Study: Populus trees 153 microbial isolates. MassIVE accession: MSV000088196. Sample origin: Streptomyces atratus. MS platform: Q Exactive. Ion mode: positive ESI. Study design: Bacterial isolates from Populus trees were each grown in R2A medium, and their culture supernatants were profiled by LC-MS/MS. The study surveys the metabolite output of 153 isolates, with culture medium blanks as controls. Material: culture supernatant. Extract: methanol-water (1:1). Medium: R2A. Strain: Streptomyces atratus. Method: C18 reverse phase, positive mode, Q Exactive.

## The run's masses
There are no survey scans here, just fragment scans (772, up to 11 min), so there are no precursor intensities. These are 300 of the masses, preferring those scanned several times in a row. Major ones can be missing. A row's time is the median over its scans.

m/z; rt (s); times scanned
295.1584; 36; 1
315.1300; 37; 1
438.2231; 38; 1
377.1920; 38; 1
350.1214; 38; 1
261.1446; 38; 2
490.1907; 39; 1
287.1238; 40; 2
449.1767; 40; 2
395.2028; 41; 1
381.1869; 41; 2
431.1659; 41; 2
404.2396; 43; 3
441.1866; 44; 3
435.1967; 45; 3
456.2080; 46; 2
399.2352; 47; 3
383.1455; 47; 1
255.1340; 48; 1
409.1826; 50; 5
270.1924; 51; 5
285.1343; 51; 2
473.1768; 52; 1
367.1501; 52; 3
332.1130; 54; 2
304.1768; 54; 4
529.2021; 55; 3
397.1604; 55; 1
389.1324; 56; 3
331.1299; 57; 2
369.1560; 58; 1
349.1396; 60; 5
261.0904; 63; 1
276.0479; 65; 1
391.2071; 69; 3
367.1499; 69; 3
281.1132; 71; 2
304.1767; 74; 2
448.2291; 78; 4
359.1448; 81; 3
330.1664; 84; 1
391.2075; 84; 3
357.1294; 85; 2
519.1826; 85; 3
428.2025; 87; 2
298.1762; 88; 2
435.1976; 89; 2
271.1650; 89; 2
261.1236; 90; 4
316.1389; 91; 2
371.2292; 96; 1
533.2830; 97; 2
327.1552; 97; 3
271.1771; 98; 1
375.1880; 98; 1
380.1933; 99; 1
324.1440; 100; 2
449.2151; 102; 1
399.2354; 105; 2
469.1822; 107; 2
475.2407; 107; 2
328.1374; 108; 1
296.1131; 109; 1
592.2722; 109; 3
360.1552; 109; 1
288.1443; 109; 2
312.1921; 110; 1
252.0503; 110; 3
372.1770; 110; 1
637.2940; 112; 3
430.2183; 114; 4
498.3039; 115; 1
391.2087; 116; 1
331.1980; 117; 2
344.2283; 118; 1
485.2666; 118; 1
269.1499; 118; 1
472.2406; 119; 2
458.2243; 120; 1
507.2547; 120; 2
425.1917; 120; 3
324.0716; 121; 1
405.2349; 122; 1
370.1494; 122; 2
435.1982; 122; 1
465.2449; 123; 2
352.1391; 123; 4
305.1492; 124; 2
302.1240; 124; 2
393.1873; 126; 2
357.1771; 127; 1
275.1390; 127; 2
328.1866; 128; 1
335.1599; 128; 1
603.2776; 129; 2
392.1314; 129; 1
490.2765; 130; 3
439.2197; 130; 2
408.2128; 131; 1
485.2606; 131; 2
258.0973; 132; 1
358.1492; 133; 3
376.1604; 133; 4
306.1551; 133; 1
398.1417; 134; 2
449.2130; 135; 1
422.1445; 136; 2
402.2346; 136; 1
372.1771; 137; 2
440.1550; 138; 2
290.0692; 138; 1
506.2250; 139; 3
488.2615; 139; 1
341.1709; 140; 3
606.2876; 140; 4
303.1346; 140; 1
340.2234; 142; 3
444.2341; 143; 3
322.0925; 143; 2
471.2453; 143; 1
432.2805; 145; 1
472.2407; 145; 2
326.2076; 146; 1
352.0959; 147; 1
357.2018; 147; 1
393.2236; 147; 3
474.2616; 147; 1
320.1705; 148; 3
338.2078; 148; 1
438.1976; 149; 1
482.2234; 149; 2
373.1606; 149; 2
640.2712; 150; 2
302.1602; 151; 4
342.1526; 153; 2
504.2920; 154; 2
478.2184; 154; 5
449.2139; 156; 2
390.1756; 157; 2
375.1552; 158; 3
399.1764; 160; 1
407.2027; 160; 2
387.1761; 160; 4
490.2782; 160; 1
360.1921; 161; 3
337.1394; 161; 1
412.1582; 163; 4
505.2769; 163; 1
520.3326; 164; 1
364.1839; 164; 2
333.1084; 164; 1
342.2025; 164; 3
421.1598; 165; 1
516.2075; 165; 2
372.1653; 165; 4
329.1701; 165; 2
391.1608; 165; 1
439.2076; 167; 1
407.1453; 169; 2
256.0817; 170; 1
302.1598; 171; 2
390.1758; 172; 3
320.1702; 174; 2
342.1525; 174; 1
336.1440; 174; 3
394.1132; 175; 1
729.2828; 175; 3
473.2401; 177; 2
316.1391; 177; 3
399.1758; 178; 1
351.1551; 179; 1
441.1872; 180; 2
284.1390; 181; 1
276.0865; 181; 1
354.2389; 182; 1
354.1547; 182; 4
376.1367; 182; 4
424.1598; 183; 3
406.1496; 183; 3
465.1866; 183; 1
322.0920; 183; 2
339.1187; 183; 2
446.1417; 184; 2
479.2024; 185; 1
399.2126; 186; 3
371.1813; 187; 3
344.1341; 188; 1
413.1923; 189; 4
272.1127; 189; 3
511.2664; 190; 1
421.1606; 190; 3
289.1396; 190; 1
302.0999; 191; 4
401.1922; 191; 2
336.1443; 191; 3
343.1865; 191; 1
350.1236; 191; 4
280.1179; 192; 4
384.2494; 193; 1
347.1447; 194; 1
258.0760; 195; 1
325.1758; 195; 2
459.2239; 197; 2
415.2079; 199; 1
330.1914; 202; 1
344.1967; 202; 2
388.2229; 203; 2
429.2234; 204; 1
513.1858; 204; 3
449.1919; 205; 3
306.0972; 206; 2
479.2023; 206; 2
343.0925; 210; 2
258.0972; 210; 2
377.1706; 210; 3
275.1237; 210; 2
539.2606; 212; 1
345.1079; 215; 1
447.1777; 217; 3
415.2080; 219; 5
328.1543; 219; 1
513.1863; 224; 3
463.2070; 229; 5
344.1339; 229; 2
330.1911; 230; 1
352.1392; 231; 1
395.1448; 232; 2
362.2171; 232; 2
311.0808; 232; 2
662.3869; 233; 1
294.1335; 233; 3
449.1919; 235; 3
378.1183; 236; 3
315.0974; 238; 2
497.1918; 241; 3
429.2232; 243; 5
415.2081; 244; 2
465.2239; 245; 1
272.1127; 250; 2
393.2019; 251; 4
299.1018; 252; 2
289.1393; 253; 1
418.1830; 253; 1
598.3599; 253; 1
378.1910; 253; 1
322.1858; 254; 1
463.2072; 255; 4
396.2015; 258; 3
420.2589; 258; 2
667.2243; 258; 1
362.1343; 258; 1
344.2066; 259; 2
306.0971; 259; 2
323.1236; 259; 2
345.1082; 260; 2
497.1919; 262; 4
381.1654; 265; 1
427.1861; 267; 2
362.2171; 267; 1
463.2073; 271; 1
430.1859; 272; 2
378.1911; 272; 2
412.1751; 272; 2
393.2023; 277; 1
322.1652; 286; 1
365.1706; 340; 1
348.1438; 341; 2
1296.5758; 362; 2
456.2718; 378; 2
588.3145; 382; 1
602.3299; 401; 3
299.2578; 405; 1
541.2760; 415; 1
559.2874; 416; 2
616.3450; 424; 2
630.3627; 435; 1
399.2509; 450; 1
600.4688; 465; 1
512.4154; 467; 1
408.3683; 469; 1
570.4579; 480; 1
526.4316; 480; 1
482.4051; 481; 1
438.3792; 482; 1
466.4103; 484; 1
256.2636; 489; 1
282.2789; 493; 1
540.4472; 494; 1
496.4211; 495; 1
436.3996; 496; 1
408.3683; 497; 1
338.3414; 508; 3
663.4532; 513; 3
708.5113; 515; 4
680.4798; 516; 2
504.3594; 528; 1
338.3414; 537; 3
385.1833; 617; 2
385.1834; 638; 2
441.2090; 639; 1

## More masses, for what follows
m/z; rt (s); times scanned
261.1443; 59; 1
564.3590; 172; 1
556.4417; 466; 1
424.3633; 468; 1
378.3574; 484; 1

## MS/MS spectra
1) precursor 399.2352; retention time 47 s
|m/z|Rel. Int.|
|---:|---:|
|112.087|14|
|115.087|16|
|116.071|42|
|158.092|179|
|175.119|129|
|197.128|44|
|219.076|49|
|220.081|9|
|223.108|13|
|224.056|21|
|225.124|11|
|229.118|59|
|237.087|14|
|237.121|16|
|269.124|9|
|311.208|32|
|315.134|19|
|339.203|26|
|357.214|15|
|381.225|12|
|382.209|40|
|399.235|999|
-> Neutral losses: NH3 to 382.209. [M+H]+ of C17H30N6O5; a weak lead is CC(C)CC(NC(=O)C1CCC(=O)N1)C(=O)NC(CCCN=C(N)N)C(=O)O or something close to it. Confidence 0.51.
Candidates for C17H30N6O5 [M+H]+, with the chance of each:
14% CC(C)CC(NC(=O)C1CCC(=O)N1)C(=O)NC(CCCN=C(N)N)C(=O)O
86% other

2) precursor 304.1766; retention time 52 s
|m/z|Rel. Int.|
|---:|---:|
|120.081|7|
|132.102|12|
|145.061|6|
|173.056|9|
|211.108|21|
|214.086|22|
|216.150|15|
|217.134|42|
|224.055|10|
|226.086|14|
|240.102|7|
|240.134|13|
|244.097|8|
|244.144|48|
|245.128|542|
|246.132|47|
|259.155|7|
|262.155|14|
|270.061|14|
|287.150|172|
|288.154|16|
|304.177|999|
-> Neutral losses: NH3 to 287.150. Peaks explained: 287.150 C15H19N4O2+, 245.128 C14H17N2O2+, 244.144 C14H18N3O+, 217.134 C13H17N2O+, 214.086 C13H12NO2+. [M+H]+ of C15H21N5O2; a weak lead is N=C(N)NCCCC1NC(=O)C(Cc2ccccc2)NC1=O or something close to it. Confidence 0.64. Class: Carboxylic acids and derivatives.

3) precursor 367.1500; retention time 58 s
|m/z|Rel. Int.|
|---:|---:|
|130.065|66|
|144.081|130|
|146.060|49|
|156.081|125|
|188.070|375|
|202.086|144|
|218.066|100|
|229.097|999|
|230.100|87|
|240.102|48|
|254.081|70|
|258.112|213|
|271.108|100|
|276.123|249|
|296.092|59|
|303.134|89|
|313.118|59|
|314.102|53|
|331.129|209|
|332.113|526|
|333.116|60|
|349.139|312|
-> Neutral losses: H2O to 349.139, H2O + NH3 to 332.113, 2 H2O to 331.129. Assigned ions: 332.113 C17H18NO6+, 229.097 C13H13N2O2+. [M+H]+ of C17H22N2O7; probably 1-beta-D-Glucopyranosyl-L-tryptophan, NC(Cc1cn(C2OC(CO)C(O)C(O)C2O)c2ccccc12)C(=O)O or a near isomer. Confidence 0.84.

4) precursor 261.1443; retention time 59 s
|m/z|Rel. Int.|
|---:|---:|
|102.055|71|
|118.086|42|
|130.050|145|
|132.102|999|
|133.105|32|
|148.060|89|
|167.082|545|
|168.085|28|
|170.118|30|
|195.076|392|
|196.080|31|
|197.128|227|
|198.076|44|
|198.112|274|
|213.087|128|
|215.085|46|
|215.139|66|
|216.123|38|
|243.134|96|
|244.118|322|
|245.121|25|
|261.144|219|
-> Neutral losses: NH3 to 244.118, CH2O2 + H2O to 197.128, C5H7NO3 to 132.102. [M+H]+ of C11H20N2O5; probably gamma-Glutamylleucine, CC(C)CC(NC(=O)CCC(N)C(=O)O)C(=O)O or a near isomer. Confidence 0.70. Class: Carboxylic acids and derivatives.
Candidates for C11H20N2O5 [M+H]+, with the chance of each:
27% gamma-Glutamylleucine, CC(C)CC(NC(=O)CCC(N)C(=O)O)C(=O)O
9% gamma-Glu-Ile, CCC(C)C(NC(=O)CCC(N)C(=O)O)C(=O)O
64% other

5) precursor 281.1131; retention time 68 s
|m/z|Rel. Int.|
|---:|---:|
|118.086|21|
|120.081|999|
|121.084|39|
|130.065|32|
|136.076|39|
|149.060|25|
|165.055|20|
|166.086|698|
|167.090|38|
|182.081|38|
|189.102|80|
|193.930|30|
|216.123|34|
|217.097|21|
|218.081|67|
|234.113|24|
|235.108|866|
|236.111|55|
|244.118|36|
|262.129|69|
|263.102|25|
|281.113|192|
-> Assigned product ions: 235.108 C12H15N2O3+, 217.097 C12H13N2O2+, 166.086 C9H12NO2+, 149.060 C9H9O2+, 130.065 C9H8N+, 120.081 C8H10N+. Tentative: Asp-Phe (C13H16N2O5, [M+H]+), C(=O)(NC(Cc1ccccc1)C(=O)O)C(N)CC(=O)O, or a close isomer. Compound class: Carboxylic acids and derivatives.

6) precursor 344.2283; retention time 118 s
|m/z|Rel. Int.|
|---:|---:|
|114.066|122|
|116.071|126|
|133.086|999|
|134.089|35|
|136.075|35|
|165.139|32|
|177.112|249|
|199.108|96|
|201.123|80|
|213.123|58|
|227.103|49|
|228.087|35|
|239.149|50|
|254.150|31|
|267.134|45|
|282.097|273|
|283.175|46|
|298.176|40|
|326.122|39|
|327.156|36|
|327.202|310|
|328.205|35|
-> Neutral losses: NH3 to 327.202. Assigned ions: 327.202 C14H31O8+, 283.175 C12H27O7+, 239.149 C10H23O6+, 177.112 C8H17O4+, 133.086 C6H13O3+. [M+NH4]+ of C14H30O8, probably heptaethylene glycol, OCCOCCOCCOCCOCCOCCOCCO. Confidence 0.77. Class: Organooxygen compounds.
Candidates for C14H30O8 [M+NH4]+, with the chance of each:
77% heptaethylene glycol, OCCOCCOCCOCCOCCOCCOCCO
23% other

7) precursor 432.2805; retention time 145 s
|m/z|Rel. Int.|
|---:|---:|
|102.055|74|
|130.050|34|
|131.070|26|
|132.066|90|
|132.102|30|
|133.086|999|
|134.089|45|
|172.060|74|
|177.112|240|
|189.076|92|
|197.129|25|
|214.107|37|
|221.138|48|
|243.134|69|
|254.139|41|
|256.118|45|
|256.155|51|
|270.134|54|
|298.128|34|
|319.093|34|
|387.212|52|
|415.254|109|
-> Neutral losses: NH3 to 415.254. Fragments: 415.254 C18H39O10+, 189.076 C8H13O5+, 177.112 C8H17O4+, 133.086 C6H13O3+. [M+NH4]+ of C18H38O10; probably Nonaethylene glycol, OCCOCCOCCOCCOCCOCCOCCOCCOCCO or a near isomer. Confidence 0.78. Class: Organooxygen compounds.
Candidates for C18H38O10 [M+NH4]+, with the chance of each:
35% Nonaethylene glycol, OCCOCCOCCOCCOCCOCCOCCOCCOCCO
65% other

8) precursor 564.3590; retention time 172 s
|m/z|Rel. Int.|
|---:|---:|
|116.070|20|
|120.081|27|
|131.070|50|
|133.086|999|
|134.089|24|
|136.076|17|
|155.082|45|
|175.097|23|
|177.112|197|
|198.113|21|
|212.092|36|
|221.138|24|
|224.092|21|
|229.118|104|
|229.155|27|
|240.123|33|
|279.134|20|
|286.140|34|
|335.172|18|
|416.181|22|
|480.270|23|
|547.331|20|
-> [M+NH4]+ of C24H50O13, probably dodecaethylene glycol, OCCOCCOCCOCCOCCOCCOCCOCCOCCOCCOCCOCCO. Confidence 0.87. Class: Organooxygen compounds.
Candidates for C24H50O13 [M+NH4]+, with the chance of each:
87% dodecaethylene glycol, OCCOCCOCCOCCOCCOCCOCCOCCOCCOCCOCCOCCO
13% other

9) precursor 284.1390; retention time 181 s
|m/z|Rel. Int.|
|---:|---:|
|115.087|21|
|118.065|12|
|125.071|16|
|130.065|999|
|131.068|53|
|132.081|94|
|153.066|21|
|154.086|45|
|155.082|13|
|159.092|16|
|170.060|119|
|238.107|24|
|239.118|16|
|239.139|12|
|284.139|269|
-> Characteristic ions: 130.065 indolylmethyl (quinolinium). cyclo(L-Trp-L-Pro), C16H17N3O2, [M+H]+, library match (level 2). SMILES O=C1NC(Cc2c[nH]c3ccccc23)C(=O)N2CCCC12. (Organic acids and derivatives > Carboxylic acids and derivatives)

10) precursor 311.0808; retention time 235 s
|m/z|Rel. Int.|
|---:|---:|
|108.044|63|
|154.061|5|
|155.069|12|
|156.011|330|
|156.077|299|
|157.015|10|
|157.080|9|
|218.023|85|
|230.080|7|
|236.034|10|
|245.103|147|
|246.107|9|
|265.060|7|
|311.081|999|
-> Assigned ions: 156.077 C6H10N3O2+, 156.011 C6H6NO2S+. Putatively Sulfadimethoxine (C12H14N4O4S, [M+H]+): COc1cc(NS(=O)(=O)c2ccc(N)cc2)nc(OC)n1. Belongs to Benzene and substituted derivatives.

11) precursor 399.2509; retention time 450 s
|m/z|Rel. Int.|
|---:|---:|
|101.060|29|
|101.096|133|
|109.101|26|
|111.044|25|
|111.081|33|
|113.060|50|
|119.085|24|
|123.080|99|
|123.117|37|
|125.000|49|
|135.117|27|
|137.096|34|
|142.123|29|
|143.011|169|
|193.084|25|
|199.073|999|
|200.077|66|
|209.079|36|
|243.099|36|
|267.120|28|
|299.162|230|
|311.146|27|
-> Assigned ions: 299.162 C12H28O6P+, 199.073 C6H16O5P+. Level 3: C18H39O7P | [M+H]+ | Tri(butoxyethyl)phosphate or isomer | CCCCOCCOP(=O)(OCCOCCCC)OCCOCCCC. Class: Organic phosphoric acids and derivatives.

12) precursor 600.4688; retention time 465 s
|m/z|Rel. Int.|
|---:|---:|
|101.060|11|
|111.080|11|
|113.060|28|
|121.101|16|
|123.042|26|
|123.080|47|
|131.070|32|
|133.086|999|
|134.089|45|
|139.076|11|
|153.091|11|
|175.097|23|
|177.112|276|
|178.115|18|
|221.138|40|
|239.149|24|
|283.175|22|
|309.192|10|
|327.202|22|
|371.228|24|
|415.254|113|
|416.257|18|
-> Peaks explained: 415.254 C18H39O10+, 177.112 C8H17O4+, 133.086 C6H13O3+, 123.080 C8H11O+. [M+NH4]+ of C30H62O10; probably Polidocanol, CCCCCCCCCCCCOCCOCCOCCOCCOCCOCCOCCOCCOCCO or a near isomer. Confidence 0.76. Class: Organooxygen compounds.

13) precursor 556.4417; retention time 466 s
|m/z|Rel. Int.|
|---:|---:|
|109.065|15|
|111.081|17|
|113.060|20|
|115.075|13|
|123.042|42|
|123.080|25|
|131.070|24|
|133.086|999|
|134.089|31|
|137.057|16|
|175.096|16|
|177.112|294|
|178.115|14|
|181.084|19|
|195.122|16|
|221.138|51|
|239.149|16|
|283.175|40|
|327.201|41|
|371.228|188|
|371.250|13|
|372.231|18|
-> Fragments: 371.228 C16H35O9+, 177.112 C8H17O4+, 133.086 C6H13O3+. [M+NH4]+ of C28H58O9; a weak lead is Octaethylene glycol monododecyl ether, CCCCCCCCCCCCOCCOCCOCCOCCOCCOCCOCCOCCO or something close to it. Confidence 0.68. Class: Organooxygen compounds.

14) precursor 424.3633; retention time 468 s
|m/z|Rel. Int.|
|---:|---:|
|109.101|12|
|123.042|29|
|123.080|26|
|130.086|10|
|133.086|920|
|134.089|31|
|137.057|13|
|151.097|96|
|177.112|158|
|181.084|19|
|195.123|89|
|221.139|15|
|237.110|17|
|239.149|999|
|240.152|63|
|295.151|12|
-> [M+NH4]+ of C22H46O6; probably Laureth-5, CCCCCCCCCCCCOCCOCCOCCOCCOCCO or a near isomer. Confidence 0.79. Class: Organooxygen compounds.
Candidates for C22H46O6 [M+NH4]+, with the chance of each:
44% Laureth-5, CCCCCCCCCCCCOCCOCCOCCOCCOCCO
17% CCCCCCCCCCC(C)OCCOCCOCCOCCOCCO
4% CCCCCCCCCC(CC)OCCOCCOCCOCCOCCO
3% CCCCCCCC(CCCC)OCCOCCOCCOCCOCCO
32% other

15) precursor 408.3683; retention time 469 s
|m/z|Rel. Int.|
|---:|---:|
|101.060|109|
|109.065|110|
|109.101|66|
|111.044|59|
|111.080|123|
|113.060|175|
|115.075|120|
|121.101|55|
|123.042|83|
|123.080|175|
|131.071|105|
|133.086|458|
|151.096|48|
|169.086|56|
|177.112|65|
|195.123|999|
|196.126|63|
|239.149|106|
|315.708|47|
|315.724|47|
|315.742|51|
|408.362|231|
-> Assigned product ions: 195.123 C8H19O5+, 123.080 C8H11O+. [M+NH4]+ of C22H46O5; a weak lead is 2-[2-[2-(2-tetradecoxyethoxy)ethoxy]ethoxy]ethanol, CCCCCCCCCCCCCCOCCOCCOCCOCCO or something close to it. Confidence 0.66.

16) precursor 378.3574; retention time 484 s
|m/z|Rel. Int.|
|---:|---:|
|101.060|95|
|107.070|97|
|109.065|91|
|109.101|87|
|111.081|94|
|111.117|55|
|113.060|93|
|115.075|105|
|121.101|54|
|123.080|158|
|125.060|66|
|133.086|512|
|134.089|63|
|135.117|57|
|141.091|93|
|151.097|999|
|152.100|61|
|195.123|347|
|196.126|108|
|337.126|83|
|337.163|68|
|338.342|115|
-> Fragments: 151.097 C6H15O4+, 123.080 C8H11O+, 115.075 C6H11O2+. [M+NH4]+ of C21H44O4; a weak lead is 2-[2-(2-pentadecoxyethoxy)ethoxy]ethanol, CCCCCCCCCCCCCCCOCCOCCOCCO or something close to it. Confidence 0.54.

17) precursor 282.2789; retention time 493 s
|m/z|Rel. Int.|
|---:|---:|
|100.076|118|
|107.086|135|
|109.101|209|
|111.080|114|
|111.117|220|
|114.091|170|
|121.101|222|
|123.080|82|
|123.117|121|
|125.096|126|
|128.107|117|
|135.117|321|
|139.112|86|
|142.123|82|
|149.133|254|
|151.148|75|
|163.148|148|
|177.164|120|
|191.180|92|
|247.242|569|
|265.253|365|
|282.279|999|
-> Neutral losses: NH3 to 265.253, H2O + NH3 to 247.242. Tentatively the lipid FA 18:1 amide (C18H35NO, [M+H]+). Confidence 0.52.

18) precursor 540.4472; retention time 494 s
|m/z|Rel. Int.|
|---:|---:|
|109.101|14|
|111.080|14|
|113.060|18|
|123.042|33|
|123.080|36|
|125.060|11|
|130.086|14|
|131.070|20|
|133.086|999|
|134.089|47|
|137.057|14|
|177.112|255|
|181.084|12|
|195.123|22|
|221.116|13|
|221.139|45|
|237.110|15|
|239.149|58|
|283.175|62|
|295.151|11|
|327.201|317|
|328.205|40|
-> [M+NH4]+ of C28H58O8; a weak lead is CCCCCCCCCCCCCCOCCOCCOCCOCCOCCOCCOCCO or something close to it. Confidence 0.51. Class: Organooxygen compounds.

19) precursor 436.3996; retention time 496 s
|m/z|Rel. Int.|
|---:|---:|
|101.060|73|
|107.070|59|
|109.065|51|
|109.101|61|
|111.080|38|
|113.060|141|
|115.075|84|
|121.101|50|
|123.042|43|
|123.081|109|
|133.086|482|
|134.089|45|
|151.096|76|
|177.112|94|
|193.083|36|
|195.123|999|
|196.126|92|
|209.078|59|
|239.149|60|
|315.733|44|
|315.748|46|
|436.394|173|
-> Fragments: 195.123 C8H19O5+, 123.081 C8H11O+, 113.060 C6H9O2+. [M+NH4]+ of C24H50O5; a weak lead is 2-[2-[2-(2-hexadecoxyethoxy)ethoxy]ethoxy]ethanol, CCCCCCCCCCCCCCCCOCCOCCOCCOCCO or something close to it. Confidence 0.68. Class: Organooxygen compounds.

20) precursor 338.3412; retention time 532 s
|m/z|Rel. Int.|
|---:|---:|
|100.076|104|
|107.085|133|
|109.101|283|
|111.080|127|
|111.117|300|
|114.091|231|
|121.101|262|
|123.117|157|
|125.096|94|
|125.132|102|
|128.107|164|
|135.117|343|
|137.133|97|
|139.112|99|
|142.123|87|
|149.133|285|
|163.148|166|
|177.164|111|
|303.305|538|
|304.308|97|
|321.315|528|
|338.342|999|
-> Losses: H3N (ammonia) to 321.315. C22H43NO, seen as [M+H]+: FA 22:1 amide. The chain is known only by its carbons and double bonds. (fatty acid amide)

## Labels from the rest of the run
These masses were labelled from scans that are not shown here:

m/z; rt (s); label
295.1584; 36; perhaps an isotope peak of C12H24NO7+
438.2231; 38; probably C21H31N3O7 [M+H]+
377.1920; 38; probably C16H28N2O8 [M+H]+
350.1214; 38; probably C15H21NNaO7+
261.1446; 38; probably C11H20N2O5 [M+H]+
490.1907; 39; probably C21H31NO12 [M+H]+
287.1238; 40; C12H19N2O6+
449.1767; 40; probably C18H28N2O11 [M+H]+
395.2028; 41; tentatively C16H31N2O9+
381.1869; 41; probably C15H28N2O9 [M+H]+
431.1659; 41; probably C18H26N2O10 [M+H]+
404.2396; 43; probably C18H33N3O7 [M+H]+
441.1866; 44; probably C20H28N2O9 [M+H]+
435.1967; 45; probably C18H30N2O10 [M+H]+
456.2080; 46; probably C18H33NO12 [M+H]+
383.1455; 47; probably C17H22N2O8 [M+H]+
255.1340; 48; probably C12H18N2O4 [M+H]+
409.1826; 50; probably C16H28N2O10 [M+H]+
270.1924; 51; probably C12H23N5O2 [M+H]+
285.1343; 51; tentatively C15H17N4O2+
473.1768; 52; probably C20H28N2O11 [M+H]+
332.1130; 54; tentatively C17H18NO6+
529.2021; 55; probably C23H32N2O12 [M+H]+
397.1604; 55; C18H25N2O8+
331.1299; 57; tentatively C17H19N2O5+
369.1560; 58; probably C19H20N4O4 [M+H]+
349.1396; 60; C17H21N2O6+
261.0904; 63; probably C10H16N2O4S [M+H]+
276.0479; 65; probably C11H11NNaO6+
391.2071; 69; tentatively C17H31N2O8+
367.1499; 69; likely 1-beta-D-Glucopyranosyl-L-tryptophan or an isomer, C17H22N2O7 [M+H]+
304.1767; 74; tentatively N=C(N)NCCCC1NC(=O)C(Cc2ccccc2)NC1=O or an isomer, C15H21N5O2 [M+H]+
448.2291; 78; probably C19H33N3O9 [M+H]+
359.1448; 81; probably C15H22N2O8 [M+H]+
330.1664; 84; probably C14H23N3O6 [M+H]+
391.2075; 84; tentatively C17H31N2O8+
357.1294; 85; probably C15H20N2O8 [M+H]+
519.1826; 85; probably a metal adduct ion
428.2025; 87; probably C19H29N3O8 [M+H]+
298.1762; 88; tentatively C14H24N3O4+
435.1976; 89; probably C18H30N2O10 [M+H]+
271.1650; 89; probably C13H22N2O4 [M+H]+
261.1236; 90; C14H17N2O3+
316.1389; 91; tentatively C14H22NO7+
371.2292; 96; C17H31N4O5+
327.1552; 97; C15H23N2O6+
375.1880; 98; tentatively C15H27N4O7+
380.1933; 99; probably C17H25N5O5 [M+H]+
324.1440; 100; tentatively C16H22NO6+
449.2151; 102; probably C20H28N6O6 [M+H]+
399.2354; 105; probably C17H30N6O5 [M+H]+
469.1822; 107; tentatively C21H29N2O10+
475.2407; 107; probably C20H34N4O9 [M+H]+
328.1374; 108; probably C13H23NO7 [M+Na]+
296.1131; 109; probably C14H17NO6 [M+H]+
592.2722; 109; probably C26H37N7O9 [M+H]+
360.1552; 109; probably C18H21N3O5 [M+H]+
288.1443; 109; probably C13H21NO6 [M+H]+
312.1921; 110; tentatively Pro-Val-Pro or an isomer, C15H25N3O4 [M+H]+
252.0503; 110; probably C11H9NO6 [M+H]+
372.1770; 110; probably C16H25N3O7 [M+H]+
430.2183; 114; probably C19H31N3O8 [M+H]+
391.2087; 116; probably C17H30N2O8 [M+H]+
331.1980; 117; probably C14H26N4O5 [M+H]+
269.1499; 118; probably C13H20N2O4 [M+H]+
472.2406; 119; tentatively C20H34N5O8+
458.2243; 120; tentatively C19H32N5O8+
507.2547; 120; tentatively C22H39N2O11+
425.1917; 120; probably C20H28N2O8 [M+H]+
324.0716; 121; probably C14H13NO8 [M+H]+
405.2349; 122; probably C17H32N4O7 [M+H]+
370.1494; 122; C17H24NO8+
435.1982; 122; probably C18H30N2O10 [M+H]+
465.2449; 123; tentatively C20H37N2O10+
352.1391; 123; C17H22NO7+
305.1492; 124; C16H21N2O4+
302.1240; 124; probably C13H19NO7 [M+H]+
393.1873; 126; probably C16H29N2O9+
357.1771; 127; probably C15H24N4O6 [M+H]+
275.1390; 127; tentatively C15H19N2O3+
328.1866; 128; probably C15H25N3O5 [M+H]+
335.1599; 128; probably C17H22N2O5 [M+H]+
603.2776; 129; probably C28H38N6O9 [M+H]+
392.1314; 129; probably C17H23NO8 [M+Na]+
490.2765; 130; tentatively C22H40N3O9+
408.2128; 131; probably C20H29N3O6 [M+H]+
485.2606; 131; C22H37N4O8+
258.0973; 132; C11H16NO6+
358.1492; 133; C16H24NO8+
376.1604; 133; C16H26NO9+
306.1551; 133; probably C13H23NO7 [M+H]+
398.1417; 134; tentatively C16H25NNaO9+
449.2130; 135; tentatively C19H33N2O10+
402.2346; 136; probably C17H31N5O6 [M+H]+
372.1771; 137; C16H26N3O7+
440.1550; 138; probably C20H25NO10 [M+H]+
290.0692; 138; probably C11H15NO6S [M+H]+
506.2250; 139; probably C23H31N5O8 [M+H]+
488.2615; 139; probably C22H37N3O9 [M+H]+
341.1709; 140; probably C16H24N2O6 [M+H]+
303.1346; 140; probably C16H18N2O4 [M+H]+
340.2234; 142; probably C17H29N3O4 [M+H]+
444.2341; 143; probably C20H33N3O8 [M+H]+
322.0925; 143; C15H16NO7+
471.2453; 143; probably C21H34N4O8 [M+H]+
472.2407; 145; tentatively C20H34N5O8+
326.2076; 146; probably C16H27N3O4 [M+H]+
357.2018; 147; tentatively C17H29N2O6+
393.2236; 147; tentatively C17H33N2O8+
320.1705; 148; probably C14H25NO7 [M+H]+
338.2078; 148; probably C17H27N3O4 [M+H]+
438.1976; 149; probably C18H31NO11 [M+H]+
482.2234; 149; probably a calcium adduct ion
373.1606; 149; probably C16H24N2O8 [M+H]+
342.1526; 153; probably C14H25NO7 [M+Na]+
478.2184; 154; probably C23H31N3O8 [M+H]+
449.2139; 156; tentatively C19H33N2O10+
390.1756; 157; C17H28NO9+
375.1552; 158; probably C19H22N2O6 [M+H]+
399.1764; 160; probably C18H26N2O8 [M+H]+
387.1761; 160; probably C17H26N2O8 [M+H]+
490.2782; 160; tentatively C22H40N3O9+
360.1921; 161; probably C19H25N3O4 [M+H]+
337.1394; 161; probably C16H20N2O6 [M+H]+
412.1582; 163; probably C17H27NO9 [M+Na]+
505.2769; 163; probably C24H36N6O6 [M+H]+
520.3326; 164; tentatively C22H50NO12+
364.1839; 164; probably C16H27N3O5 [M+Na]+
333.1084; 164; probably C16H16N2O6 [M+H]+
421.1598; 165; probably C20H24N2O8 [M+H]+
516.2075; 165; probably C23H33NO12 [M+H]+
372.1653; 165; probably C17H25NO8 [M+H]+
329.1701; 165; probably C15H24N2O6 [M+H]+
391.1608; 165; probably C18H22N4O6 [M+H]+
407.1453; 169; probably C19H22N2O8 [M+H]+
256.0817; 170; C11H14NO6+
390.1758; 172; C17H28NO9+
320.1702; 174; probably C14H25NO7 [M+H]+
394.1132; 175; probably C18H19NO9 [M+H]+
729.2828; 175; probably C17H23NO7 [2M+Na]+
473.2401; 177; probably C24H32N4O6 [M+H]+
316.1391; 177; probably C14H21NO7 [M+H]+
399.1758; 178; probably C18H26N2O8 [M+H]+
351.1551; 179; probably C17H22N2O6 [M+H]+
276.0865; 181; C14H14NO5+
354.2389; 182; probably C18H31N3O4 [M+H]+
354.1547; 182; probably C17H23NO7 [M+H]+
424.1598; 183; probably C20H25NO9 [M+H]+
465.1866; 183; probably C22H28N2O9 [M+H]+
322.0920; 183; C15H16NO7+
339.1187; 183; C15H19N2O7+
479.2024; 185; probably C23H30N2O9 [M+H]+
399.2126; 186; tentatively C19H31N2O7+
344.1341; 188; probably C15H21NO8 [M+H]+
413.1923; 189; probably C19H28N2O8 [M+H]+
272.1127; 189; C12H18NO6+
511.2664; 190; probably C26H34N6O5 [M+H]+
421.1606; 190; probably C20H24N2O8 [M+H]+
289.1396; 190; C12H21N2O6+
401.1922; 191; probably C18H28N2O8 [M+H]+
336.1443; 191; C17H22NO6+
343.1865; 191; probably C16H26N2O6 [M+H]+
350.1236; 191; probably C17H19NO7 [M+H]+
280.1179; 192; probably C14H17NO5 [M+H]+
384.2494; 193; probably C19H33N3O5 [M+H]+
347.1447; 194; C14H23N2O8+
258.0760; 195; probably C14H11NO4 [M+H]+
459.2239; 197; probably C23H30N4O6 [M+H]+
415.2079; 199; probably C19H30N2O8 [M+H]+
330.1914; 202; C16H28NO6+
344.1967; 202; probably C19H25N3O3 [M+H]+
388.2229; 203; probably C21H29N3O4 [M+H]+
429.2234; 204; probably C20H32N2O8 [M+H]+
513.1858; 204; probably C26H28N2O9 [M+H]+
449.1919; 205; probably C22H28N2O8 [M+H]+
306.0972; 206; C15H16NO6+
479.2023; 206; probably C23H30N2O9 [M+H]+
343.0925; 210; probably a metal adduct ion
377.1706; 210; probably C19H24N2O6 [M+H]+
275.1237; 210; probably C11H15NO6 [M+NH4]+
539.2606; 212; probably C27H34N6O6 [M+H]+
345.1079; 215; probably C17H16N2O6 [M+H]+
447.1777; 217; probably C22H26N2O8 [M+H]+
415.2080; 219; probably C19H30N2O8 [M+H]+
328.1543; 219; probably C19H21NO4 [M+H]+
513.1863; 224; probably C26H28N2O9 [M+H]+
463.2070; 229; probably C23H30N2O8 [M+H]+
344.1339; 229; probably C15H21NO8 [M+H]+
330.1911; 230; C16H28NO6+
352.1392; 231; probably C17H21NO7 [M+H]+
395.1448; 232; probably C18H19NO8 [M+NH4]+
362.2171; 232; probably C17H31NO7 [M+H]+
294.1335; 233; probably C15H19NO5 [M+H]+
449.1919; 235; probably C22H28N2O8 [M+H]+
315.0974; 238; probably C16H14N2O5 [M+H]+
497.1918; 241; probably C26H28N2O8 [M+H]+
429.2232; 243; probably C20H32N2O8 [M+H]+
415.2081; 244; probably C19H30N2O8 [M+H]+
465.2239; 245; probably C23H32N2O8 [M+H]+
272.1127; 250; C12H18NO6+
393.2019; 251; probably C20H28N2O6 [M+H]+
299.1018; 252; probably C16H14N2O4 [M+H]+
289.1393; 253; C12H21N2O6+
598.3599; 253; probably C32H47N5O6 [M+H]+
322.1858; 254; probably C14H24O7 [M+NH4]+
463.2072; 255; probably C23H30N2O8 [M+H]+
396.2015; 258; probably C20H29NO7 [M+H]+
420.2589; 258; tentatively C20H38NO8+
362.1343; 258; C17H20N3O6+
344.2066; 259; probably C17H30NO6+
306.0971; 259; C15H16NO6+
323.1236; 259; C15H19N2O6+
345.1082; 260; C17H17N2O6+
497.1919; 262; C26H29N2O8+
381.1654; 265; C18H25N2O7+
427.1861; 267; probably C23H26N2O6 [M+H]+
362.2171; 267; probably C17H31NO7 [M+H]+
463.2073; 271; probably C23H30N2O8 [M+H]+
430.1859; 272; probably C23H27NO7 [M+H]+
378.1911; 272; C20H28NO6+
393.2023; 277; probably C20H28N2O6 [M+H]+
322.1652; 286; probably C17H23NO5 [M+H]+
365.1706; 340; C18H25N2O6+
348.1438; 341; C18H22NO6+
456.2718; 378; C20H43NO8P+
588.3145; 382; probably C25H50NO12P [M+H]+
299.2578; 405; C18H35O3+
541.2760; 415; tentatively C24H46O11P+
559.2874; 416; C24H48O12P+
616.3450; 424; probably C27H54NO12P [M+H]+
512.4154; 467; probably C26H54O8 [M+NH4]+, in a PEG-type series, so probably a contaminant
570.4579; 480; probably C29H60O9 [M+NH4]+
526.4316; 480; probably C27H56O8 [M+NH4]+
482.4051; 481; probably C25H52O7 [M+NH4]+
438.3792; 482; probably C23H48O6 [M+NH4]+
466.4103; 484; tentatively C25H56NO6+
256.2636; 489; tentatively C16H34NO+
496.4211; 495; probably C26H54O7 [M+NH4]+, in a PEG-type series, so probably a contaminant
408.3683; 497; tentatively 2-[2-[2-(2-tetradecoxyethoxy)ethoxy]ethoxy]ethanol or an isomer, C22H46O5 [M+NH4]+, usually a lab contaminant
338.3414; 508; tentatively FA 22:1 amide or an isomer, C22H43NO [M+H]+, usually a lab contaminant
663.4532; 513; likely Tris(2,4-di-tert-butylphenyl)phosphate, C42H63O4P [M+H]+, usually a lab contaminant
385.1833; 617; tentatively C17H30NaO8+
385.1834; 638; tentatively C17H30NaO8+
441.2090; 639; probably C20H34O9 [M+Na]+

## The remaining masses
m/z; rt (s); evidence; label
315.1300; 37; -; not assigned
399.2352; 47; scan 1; tentatively CC(C)CC(NC(=O)C1CCC(=O)N1)C(=O)NC(CCCN=C(N)N)C(=O)O or an isomer, C17H30N6O5 [M+H]+
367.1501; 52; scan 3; likely 1-beta-D-Glucopyranosyl-L-tryptophan or an isomer, C17H22N2O7 [M+H]+
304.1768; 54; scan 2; tentatively N=C(N)NCCCC1NC(=O)C(Cc2ccccc2)NC1=O or an isomer, C15H21N5O2 [M+H]+
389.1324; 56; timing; probably [M+Na]+ of the molecule that gives 367.1501 (likely 1-beta-D-Glucopyranosyl-L-tryptophan or an isomer)
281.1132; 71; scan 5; tentatively Asp-Phe or an isomer, C13H16N2O5 [M+H]+
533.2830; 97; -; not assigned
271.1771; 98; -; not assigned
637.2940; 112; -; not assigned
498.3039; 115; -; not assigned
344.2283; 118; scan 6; likely heptaethylene glycol, C14H30O8 [M+NH4]+, usually a lab contaminant
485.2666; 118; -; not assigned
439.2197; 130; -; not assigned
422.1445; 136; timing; probably [M+H-H2O]+ of the molecule that gives 440.1550 (C20H25NO10)
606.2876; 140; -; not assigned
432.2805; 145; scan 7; likely Nonaethylene glycol or an isomer, C18H38O10 [M+NH4]+, usually a lab contaminant
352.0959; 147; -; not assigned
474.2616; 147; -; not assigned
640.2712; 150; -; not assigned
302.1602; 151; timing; probably [M+H-H2O]+ of the molecule that gives 320.1705 (C14H25NO7)
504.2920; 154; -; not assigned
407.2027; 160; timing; probably [M+NH4]+ of the molecule that gives 412.1582 (C17H27NO9)
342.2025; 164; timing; probably [M+H]+ of the molecule that gives 364.1839 (C16H27N3O5)
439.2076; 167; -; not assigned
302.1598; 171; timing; probably [M+H-H2O]+ of the molecule that gives 320.1702 (C14H25NO7)
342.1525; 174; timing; probably [M+Na]+ of the molecule that gives 320.1702 (C14H25NO7)
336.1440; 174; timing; probably [M+H-H2O]+ of the molecule that gives 729.2828 (C17H23NO7)
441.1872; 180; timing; probably [M+NH4]+ of the molecule that gives 424.1598 (C20H25NO9)
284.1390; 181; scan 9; putatively cyclo(L-Trp-L-Pro), C16H17N3O2 [M+H]+
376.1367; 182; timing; probably [M+Na]+ of the molecule that gives 354.1547 (C17H23NO7)
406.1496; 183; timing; probably [M+H-H2O]+ of the molecule that gives 424.1598 (C20H25NO9)
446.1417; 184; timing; probably [M+Na]+ of the molecule that gives 424.1598 (C20H25NO9)
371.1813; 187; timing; probably [M+NH4]+ of the molecule that gives 354.1547 (C17H23NO7)
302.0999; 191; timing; probably [M+Na]+ of the molecule that gives 280.1179 (C14H17NO5)
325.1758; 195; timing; probably [M+H-H2O]+ of the molecule that gives 343.1865 (C16H26N2O6)
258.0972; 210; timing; probably [M+H]+ of the molecule that gives 275.1237 (C11H15NO6)
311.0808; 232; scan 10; putatively Sulfadimethoxine, C12H14N4O4S [M+H]+, often an added standard
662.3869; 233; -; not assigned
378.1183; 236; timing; probably [M+H]+ of the molecule that gives 395.1448 (C18H19NO8)
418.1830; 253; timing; probably [M+Na]+ of the molecule that gives 396.2015 (C20H29NO7)
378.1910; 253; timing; probably [M+H-H2O]+ of the molecule that gives 396.2015 (C20H29NO7)
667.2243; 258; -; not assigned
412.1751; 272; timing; probably [M+H-H2O]+ of the molecule that gives 430.1859 (C23H27NO7)
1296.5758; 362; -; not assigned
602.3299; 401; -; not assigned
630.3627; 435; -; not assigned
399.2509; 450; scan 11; tentatively Tri(butoxyethyl)phosphate or an isomer, C18H39O7P [M+H]+, usually a lab contaminant
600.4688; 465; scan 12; likely Polidocanol or an isomer, C30H62O10 [M+NH4]+, usually a lab contaminant
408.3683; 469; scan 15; tentatively 2-[2-[2-(2-tetradecoxyethoxy)ethoxy]ethoxy]ethanol or an isomer, C22H46O5 [M+NH4]+, usually a lab contaminant
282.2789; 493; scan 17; tentatively FA 18:1 amide, C18H35NO [M+H]+, usually a lab contaminant
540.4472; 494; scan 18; tentatively CCCCCCCCCCCCCCOCCOCCOCCOCCOCCOCCOCCO or an isomer, C28H58O8 [M+NH4]+, usually a lab contaminant
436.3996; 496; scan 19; tentatively 2-[2-[2-(2-hexadecoxyethoxy)ethoxy]ethoxy]ethanol or an isomer, C24H50O5 [M+NH4]+, usually a lab contaminant
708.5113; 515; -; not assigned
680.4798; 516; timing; probably [M+NH4]+ of the molecule that gives 663.4532 (likely Tris(2,4-di-tert-butylphenyl)phosphate), usually a lab contaminant
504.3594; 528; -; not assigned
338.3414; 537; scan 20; putatively FA 22:1 amide, C22H43NO [M+H]+, usually a lab contaminant
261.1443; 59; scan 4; likely gamma-Glutamylleucine or an isomer, C11H20N2O5 [M+H]+
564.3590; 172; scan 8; likely dodecaethylene glycol, C24H50O13 [M+NH4]+, usually a lab contaminant
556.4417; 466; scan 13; tentatively Octaethylene glycol monododecyl ether or an isomer, C28H58O9 [M+NH4]+, usually a lab contaminant
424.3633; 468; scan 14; likely Laureth-5 or an isomer, C22H46O6 [M+NH4]+, usually a lab contaminant
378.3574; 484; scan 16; tentatively 2-[2-(2-pentadecoxyethoxy)ethoxy]ethanol or an isomer, C21H44O4 [M+NH4]+, usually a lab contaminant

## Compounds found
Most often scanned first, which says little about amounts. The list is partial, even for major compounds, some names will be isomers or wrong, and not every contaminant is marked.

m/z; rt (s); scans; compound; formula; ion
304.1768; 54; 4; tentatively N=C(N)NCCCC1NC(=O)C(Cc2ccccc2)NC1=O or an isomer; C15H21N5O2; [M+H]+
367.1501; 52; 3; likely 1-beta-D-Glucopyranosyl-L-tryptophan or an isomer; C17H22N2O7; [M+H]+
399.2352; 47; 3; tentatively CC(C)CC(NC(=O)C1CCC(=O)N1)C(=O)NC(CCCN=C(N)N)C(=O)O or an isomer; C17H30N6O5; [M+H]+
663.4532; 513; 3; likely Tris(2,4-di-tert-butylphenyl)phosphate, usually a lab contaminant; C42H63O4P; [M+H]+
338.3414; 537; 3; putatively FA 22:1 amide, usually a lab contaminant; C22H43NO; [M+H]+
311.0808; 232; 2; putatively Sulfadimethoxine, often an added standard; C12H14N4O4S; [M+H]+
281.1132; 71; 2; tentatively Asp-Phe or an isomer; C13H16N2O5; [M+H]+
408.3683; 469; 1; tentatively 2-[2-[2-(2-tetradecoxyethoxy)ethoxy]ethoxy]ethanol or an isomer, usually a lab contaminant; C22H46O5; [M+NH4]+
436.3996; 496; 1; tentatively 2-[2-[2-(2-hexadecoxyethoxy)ethoxy]ethoxy]ethanol or an isomer, usually a lab contaminant; C24H50O5; [M+NH4]+
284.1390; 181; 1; putatively cyclo(L-Trp-L-Pro); C16H17N3O2; [M+H]+
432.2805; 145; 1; likely Nonaethylene glycol or an isomer, usually a lab contaminant; C18H38O10; [M+NH4]+
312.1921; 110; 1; tentatively Pro-Val-Pro or an isomer; C15H25N3O4; [M+H]+
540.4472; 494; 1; tentatively CCCCCCCCCCCCCCOCCOCCOCCOCCOCCOCCOCCO or an isomer, usually a lab contaminant; C28H58O8; [M+NH4]+
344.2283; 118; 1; likely heptaethylene glycol, usually a lab contaminant; C14H30O8; [M+NH4]+
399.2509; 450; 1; tentatively Tri(butoxyethyl)phosphate or an isomer, usually a lab contaminant; C18H39O7P; [M+H]+
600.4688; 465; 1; likely Polidocanol or an isomer, usually a lab contaminant; C30H62O10; [M+NH4]+
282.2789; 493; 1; tentatively FA 18:1 amide, usually a lab contaminant; C18H35NO; [M+H]+
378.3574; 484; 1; tentatively 2-[2-(2-pentadecoxyethoxy)ethoxy]ethanol or an isomer, usually a lab contaminant; C21H44O4; [M+NH4]+
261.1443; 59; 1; likely gamma-Glutamylleucine or an isomer; C11H20N2O5; [M+H]+
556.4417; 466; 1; tentatively Octaethylene glycol monododecyl ether or an isomer, usually a lab contaminant; C28H58O9; [M+NH4]+
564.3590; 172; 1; likely dodecaethylene glycol, usually a lab contaminant; C24H50O13; [M+NH4]+
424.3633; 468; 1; likely Laureth-5 or an isomer, usually a lab contaminant; C22H46O6; [M+NH4]+